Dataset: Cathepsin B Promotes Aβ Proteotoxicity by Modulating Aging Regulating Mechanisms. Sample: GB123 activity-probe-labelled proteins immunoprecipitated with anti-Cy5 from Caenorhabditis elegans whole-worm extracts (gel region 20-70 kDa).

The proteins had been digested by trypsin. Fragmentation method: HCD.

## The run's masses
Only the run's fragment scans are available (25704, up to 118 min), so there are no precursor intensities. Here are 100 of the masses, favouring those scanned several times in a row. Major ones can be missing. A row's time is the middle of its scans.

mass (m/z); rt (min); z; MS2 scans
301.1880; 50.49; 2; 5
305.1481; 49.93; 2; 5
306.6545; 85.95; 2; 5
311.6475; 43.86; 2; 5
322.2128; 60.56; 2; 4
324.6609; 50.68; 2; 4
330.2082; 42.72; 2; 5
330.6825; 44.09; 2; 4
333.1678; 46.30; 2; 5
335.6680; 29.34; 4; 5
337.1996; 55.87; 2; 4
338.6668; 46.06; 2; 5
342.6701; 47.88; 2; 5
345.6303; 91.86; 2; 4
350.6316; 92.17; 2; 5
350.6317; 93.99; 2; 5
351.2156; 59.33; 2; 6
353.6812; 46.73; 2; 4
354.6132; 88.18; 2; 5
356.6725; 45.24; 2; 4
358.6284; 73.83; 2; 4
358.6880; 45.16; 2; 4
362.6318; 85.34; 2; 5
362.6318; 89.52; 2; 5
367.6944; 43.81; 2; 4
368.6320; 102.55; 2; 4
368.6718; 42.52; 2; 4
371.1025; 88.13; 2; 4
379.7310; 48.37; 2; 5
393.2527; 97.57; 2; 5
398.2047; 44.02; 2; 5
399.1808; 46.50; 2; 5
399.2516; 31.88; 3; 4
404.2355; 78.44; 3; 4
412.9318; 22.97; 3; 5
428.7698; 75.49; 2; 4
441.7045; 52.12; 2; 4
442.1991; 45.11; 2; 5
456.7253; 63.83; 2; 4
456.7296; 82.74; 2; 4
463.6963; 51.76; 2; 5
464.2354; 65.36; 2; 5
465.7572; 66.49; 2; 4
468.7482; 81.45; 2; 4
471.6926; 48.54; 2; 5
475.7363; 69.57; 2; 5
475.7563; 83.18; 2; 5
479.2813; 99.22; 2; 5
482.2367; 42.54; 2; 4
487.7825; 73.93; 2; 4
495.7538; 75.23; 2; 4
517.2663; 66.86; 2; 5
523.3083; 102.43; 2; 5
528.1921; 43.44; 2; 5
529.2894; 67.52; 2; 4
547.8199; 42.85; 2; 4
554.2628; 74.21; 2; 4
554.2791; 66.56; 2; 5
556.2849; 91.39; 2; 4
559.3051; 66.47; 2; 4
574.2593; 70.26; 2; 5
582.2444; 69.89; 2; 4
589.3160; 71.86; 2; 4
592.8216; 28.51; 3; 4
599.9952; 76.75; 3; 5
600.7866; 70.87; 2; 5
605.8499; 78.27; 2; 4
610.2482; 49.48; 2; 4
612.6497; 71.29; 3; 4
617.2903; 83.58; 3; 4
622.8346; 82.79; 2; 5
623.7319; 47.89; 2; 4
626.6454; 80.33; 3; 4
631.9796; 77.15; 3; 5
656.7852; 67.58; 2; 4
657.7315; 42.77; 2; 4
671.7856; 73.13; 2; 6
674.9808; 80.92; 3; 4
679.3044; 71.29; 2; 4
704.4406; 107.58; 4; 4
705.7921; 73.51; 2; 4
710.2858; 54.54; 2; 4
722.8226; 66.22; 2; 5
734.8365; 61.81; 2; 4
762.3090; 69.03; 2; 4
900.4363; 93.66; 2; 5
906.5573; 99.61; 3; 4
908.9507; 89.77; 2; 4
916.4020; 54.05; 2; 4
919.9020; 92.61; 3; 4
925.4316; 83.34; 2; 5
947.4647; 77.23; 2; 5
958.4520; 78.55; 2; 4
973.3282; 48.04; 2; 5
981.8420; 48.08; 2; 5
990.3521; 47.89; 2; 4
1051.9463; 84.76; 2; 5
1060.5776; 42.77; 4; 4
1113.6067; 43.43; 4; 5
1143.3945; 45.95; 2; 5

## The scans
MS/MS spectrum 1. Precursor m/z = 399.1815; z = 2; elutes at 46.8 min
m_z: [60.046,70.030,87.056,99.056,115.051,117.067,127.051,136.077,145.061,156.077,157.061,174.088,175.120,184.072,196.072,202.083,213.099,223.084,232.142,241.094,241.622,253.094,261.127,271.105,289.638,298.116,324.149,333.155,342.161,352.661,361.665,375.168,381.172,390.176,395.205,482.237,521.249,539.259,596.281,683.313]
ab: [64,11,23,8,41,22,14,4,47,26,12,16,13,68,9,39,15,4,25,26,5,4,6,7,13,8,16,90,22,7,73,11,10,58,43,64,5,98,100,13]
Best candidate: GGSGGSYGR (confidence 99%)
Labelled peaks: Imm-S (60.046); a2 (87.056); b2 (115.051); int(GS-CO) (117.067); int(GS-H2O) (127.051); Imm-Y (136.077); int(GS) (145.061); a3 (174.088); y1 (175.120); b3-H2O (184.072); b3 (202.083); y2 (232.142); b4-H2O (241.094); y4++ (241.622); y5-H2O++ (261.127); y6-H2O++ (289.638); b5-H2O (298.116); y7-H2O++ (333.155); y7++ (342.161); y8-H2O++ (361.665); precursor-H2O++ (390.176); y3 (395.205); y4 (482.237); y5-H2O (521.249); y5 (539.259); y6 (596.281); y7 (683.313)

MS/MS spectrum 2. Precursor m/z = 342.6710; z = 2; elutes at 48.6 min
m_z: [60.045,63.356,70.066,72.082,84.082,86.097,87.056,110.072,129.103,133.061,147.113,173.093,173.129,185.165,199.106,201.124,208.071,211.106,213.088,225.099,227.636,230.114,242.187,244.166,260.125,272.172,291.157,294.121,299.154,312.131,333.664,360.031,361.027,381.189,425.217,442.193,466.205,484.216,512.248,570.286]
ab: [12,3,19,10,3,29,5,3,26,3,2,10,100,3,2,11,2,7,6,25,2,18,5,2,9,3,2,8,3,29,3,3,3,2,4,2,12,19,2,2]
Best candidate: SLSHSPG (confidence 85%) or other (confidence 15%)
Labelled peaks: a1 (60.045); Imm-P (70.066); Imm-L/I (86.097); Imm-H (110.072); y2 (173.093); a2 (173.129); b2 (201.124); int(SH) (225.099); y3 (260.125); int(SHS-H2O) (294.121); y6++ (299.154); int(SHS) (312.131); precursor-H2O++ (333.664); b4 (425.217); y5-H2O (466.205); y5 (484.216); b5 (512.248)

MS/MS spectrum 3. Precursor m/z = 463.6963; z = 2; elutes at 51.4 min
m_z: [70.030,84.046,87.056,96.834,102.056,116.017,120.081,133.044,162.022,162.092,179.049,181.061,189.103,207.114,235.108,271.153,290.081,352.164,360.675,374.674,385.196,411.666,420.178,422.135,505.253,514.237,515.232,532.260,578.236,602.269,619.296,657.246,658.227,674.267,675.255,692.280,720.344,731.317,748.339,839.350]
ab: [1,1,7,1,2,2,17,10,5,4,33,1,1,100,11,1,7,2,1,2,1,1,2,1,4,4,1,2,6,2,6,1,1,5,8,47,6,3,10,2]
Best candidate: SFNRNEC(+57.02) (confidence 99%)
Labelled peaks: Imm-E-H2O (84.046); Imm-N (87.056); Imm-E (102.056); Imm-F (120.081); Imm-C(cam) (133.044); y1 (179.049); a2 (207.114); b2 (235.108); int(NR) (271.153); y2-H2O (290.081); b6++ (374.674); int(NRN) (385.196); y6-NH3++ (411.666); y6++ (420.178); y3 (422.135); b4 (505.253); int(NRNE) (514.237); y4 (578.236); b5-NH3 (602.269); b5 (619.296); y5-H2O (674.267); y5-NH3 (675.255); y5 (692.280); a6 (720.344); b6-NH3 (731.317); b6 (748.339); y6 (839.350)

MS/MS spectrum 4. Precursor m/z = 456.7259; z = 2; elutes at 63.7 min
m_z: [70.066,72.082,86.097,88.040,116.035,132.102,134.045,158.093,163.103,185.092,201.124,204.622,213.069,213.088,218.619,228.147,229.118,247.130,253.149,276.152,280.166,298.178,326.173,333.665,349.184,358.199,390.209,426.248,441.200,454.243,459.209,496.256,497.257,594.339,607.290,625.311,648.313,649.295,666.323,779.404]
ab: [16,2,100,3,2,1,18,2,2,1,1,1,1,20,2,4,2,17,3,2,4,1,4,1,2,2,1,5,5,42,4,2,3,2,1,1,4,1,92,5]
Best candidate: RAPEPDLD (confidence 95%)
Labelled peaks: Imm-P (70.066); Imm-L/I (86.097); Imm-D (88.040); y1-H2O (116.035); y1 (134.045); int(PD-CO) (185.092); int(PD) (213.088); b4-H2O++ (218.619); b2 (228.147); y2-H2O (229.118); y2 (247.130); b5++ (276.152); int(PDL) (326.173); b6++ (333.665); b7++ (390.209); a4 (426.248); y4-H2O (441.200); b4 (454.243); y4 (459.209); b6-H2O (648.313); b6-NH3 (649.295); b6 (666.323); b7 (779.404)

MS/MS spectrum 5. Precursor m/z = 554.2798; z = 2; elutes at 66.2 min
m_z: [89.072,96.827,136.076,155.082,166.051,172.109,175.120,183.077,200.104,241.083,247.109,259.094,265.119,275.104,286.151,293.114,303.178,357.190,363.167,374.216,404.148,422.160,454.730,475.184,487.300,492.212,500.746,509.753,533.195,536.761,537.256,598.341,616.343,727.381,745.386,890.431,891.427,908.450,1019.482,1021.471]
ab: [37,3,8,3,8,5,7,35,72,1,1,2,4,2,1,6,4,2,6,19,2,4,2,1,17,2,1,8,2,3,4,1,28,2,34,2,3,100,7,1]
Best candidate: AQYEEIAQR (confidence 99%)
Labelled peaks: Imm-Y (136.076); a2 (172.109); y1 (175.120); b2-NH3 (183.077); b2 (200.104); int(EE-H2O) (241.083); int(EE) (259.094); int(YE-CO) (265.119); int(YE-H2O) (275.104); y2-NH3 (286.151); int(YE) (293.114); y2 (303.178); y3-NH3 (357.190); b3 (363.167); y3 (374.216); int(YEE-H2O) (404.148); int(YEE) (422.160); y7++ (454.730); b4-NH3 (475.184); y4 (487.300); b4 (492.212); y8-H2O++ (509.753); y5 (616.343); y6-H2O (727.381); y6 (745.386); y7-H2O (890.431); y7-NH3 (891.427); y7 (908.450); y8-NH3 (1019.482)

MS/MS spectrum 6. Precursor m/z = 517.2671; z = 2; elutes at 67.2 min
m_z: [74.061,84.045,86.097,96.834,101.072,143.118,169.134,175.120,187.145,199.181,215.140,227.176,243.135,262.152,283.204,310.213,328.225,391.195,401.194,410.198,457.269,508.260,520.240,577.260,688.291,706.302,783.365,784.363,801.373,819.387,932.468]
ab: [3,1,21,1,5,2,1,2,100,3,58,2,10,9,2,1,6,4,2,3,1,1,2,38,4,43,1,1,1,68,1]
Best candidate: TLLEGEESR (confidence 99%)
Labelled peaks: a1 (74.061); Imm-E-H2O (84.045); Imm-L/I (86.097); y1 (175.120); a2 (187.145); int(LL-CO) (199.181); b2 (215.140); int(LL) (227.176); int(LE) (243.135); y2 (262.152); b3-H2O (310.213); b3 (328.225); y3 (391.195); y7-H2O++ (401.194); y7++ (410.198); b4 (457.269); precursor-H2O++ (508.260); y4 (520.240); y5 (577.260); y6-H2O (688.291); y6 (706.302); y7-H2O (801.373); y7 (819.387); y8 (932.468)

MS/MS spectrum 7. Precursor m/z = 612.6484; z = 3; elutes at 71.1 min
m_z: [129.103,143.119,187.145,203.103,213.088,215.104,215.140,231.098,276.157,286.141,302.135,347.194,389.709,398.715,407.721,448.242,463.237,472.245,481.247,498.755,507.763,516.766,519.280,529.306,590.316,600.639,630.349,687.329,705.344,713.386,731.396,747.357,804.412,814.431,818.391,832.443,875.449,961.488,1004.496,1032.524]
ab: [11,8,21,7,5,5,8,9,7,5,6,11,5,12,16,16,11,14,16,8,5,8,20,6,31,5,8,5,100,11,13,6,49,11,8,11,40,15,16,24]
Best candidate: TLKGETTTEAVDAATAEK (confidence 99%)
Labelled peaks: y1-H2O (129.103); a2 (187.145); int(TT) (203.103); int(ET-H2O) (213.088); int(VD) (215.104); b2 (215.140); int(ET) (231.098); y2 (276.157); int(AVD) (286.141); int(TEA) (302.135); y3 (347.194); b8-H2O++ (407.721); y4 (448.242); b9-H2O++ (472.245); b9++ (481.247); b10-H2O++ (507.763); b10++ (516.766); y5 (519.280); y6 (590.316); b6 (630.349); y7-H2O (687.329); y7 (705.344); b7-H2O (713.386); b7 (731.396); y15++ (747.357); y8 (804.412); b8-H2O (814.431); b8 (832.443); y9 (875.449); b9 (961.488); y10 (1004.496); b10 (1032.524)

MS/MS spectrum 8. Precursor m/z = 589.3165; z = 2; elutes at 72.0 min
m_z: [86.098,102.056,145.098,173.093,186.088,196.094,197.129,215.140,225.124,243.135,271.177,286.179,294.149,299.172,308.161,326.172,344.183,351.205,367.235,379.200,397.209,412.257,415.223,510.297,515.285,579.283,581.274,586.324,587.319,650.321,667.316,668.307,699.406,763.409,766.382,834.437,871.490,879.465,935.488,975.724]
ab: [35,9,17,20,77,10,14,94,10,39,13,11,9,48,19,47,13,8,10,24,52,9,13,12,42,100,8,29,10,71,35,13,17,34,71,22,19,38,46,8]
Best candidate: EITALAPSTM(+15.99)K (confidence 99%)
Labelled peaks: Imm-L/I (86.098); a1 (102.056); int(TA-CO) (145.098); int(TA) (173.093); a2 (215.140); b2-H2O (225.124); b2 (243.135); int(ITA) (286.179); y2 (294.149); b3-H2O (326.172); b3 (344.183); b4-H2O (397.209); b4 (415.223); b5-H2O (510.297); y5-CH4SO (515.285); y5 (579.283); y6-CH4SO (586.324); y6 (650.321); y7-CH4SO (699.406); y7 (763.409); y8 (834.437); y9-CH4SO (871.490); y9 (935.488)

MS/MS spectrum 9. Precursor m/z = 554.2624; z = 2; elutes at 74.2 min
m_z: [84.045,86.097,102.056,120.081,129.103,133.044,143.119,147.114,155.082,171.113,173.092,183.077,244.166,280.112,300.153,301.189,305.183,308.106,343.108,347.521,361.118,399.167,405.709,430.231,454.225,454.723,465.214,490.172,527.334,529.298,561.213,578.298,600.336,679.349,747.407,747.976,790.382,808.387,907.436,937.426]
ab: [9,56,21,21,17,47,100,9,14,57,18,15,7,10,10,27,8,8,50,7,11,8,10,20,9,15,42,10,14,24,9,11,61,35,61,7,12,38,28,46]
Best candidate: EAC(+57.02)FAVEGPK (confidence 99%)
Labelled peaks: Imm-E-H2O (84.045); a1 (102.056); Imm-F (120.081); y1-H2O (129.103); Imm-C(cam) (133.044); int(AV-CO) (143.119); y1 (147.114); int(GP) (155.082); int(AV) (171.113); a2 (173.092); b2-H2O (183.077); y2 (244.166); int(C(+57.02)F-CO) (280.112); int(AVE) (300.153); y3 (301.189); int(C(+57.02)F) (308.106); b3-H2O (343.108); b3 (361.118); y4 (430.231); y8++ (454.225); b4-H2O (490.172); y5 (529.298); b5-H2O (561.213); y6 (600.336); y7 (747.407); y8 (907.436)

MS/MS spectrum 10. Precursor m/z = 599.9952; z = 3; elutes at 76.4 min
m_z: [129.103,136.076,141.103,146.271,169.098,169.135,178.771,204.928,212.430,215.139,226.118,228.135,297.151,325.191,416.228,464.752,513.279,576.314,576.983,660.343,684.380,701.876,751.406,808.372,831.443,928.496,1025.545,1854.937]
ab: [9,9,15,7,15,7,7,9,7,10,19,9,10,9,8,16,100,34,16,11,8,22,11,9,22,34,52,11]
Best candidate: APQVYTIPPPKEQMAK (confidence 90%)
Labelled peaks: y1-H2O (129.103); Imm-Y (136.076); a2 (141.103); b2 (169.098); int(TI) (215.139); int(PQ) (226.118); int(QV) (228.135); int(PQV) (325.191); y7++ (416.228); y8++ (464.752); y9++ (513.279); y15+++ (576.314); b6 (660.343); y12++ (701.876); y13++ (751.406); y7 (831.443); y8 (928.496); y9 (1025.545)

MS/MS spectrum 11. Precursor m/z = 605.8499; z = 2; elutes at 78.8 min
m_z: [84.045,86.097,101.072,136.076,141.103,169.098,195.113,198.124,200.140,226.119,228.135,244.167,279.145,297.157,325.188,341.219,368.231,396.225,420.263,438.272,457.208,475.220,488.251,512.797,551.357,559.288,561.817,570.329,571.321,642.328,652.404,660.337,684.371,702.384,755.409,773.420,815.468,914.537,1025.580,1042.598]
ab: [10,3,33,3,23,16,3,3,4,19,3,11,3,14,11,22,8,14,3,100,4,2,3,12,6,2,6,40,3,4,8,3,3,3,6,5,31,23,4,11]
Compared with scan 10, the neutral mass is about 587.28 Da lighter. Shared peaks include that scan's b2 and b6. Shifted by that mass: that scan's y7 to 244.167 (y2 here), y8 to 341.219 (y3 here), y9 to 438.272 (y4 here).
Best candidate: APQVYTIPPPK (confidence 99%)
Labelled peaks: Imm-Q-NH3 (84.045); Imm-L/I (86.097); Imm-Q (101.072); Imm-Y (136.076); a2 (141.103); b2 (169.098); int(PP) (195.113); int(PQ-CO) (198.124); int(QV-CO) (200.140); int(PQ) (226.119); int(QV) (228.135); y2 (244.167); b3-H2O (279.145); b3 (297.157); int(PQV) (325.188); y3 (341.219); a4 (368.231); b4 (396.225); y4-H2O (420.263); y4 (438.272); int(PQVY) (488.251); y9-H2O++ (512.797); y5 (551.357); b5 (559.288); y10-NH3++ (561.817); y10++ (570.329); b6-H2O (642.328); y6 (652.404); b6 (660.337); int(PQVYTI) (702.384); b7-H2O (755.409); b7 (773.420); y7 (815.468); y8 (914.537); y9 (1042.598)

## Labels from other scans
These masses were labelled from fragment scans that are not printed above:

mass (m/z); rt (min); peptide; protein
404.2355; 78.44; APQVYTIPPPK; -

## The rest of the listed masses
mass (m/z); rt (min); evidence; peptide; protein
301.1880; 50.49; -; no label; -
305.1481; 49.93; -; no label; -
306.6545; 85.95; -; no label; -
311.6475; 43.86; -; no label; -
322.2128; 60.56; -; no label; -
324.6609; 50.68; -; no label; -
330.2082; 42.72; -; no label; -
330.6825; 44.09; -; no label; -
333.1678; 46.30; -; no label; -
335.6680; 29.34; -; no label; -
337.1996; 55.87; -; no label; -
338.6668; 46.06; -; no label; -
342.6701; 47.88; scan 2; SLSHSPG; -
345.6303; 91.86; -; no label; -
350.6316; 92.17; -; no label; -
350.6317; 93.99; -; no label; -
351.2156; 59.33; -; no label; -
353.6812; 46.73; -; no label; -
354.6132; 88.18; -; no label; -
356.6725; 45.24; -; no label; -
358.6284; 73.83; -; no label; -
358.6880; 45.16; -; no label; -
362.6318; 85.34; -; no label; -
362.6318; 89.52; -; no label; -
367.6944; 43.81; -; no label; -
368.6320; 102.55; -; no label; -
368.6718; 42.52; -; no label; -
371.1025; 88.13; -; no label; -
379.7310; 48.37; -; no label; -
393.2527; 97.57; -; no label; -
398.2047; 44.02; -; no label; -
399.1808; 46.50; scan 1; GGSGGSYGR; KRT9 of Homo sapiens (or a close relative), a contaminant
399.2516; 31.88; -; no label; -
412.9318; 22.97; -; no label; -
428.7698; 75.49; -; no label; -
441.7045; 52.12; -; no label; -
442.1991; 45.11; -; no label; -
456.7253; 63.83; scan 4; RAPEPDLD; hip-1
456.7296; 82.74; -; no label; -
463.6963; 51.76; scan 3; SFNRNEC(+57.02); -
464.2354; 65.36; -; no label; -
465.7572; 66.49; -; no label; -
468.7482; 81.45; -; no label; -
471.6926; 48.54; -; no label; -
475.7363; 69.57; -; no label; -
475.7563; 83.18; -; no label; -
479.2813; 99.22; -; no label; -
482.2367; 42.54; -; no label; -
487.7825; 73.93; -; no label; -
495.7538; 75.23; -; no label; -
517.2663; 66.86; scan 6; TLLEGEESR; KRT1 of Homo sapiens (or a close relative), a contaminant
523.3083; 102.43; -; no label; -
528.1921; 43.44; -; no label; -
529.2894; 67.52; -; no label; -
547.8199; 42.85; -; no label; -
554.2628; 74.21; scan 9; EAC(+57.02)FAVEGPK; ALB of Bos taurus, a contaminant
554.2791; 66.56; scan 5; AQYEEIAQR; KRT2 of Homo sapiens (or a close relative), a contaminant
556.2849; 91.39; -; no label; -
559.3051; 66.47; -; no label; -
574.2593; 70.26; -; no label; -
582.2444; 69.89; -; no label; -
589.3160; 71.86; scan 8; EITALAPSTM(+15.99)K; act-1 (or a close relative)
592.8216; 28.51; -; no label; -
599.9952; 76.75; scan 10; APQVYTIPPPKEQMAK; -
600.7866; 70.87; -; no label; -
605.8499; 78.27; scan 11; APQVYTIPPPK; -
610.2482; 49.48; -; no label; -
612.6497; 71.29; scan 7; TLKGETTTEAVDAATAEK; spg of Streptococcus sp., a contaminant
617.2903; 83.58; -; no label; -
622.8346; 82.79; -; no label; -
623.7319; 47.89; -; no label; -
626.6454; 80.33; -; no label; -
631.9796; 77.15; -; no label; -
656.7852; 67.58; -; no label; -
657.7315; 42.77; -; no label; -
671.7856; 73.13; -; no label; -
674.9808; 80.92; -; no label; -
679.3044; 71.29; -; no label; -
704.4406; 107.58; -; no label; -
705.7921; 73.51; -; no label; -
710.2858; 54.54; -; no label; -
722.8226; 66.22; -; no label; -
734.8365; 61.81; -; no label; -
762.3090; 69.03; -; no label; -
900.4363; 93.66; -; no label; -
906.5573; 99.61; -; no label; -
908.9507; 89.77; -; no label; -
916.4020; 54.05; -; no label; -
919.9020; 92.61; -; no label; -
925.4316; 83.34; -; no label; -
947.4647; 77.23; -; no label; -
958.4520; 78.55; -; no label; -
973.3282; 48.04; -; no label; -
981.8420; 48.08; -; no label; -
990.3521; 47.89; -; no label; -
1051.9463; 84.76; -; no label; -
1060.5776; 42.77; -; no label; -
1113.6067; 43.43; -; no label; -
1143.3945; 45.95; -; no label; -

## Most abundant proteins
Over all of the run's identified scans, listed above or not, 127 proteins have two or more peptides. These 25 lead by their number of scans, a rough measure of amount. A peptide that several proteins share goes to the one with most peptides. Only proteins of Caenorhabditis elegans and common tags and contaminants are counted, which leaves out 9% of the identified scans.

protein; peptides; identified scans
Keratin, type II cytoskeletal 1 (KRT1, P04264, Homo sapiens), a common contaminant; 53; 122
Trypsin (P00761, Sus scrofa), a common contaminant; 25; 115
Keratin, type I cytoskeletal 9 (KRT9, P35527, Homo sapiens), a common contaminant; 35; 98
Albumin (ALB, P02769, Bos taurus), a common contaminant; 38; 93
Keratin, type I cytoskeletal 10 (KRT10, P13645, Homo sapiens), a common contaminant; 33; 93
Keratin, type II cytoskeletal 2 epidermal (KRT2, P35908, Homo sapiens), a common contaminant; 28; 50
Malate dehydrogenase, mitochondrial (mdh-2, O02640); 19; 43
Keratin, type II cytoskeletal 5 (KRT5, P13647, Homo sapiens), a common contaminant; 21; 32
Actin-1 (act-1, P0DM41) (or a close relative); 14; 29
Glyceraldehyde-3-phosphate dehydrogenase 2 (gpd-2, P17329) (or a close relative); 9; 27
Adenosylhomocysteinase (ahcy-1, P27604); 16; 26
Immunoglobulin G-binding protein G (spg, P06654, Streptococcus sp.), a common contaminant; 11; 26
Hornerin (HRNR, Q86YZ3, Homo sapiens), a common contaminant; 15; 25
Keratin, type I cytoskeletal 14 (KRT14, P02533, Homo sapiens), a common contaminant; 13; 19
Immunoglobulin G-binding protein A (spa, P38507, Staphylococcus aureus), a common contaminant; 12; 19
Elongation factor 1-alpha (eef-1A.1, P53013); 9; 18
Vitellogenin-6 (vit-6, P18948); 11; 15
Plant Late Embryo Abundant (LEA) related (lea-1, H2FLL1); 9; 13
Glutathione S-transferase P 10 (gst-10, Q9N4X8); 8; 13
Keratin, type II cytoskeletal 6B (KRT6B, P04259, Homo sapiens), a common contaminant; 11; 12
Acetyl-CoA hydrolase (acer-1, Q18599); 7; 12
ATP synthase subunit alpha, mitochondrial (atp-1, Q9XXK1); 9; 10
ATP synthase subunit beta, mitochondrial (atp-2, P46561); 7; 10
phosphoglucomutase (alpha-D-glucose-1,6-bisphosphate-dependent) (pgm-1, Q21742); 7; 9
Fructose-1,6-bisphosphatase isozyme 2 (fbp-1, G5EBJ7); 7; 9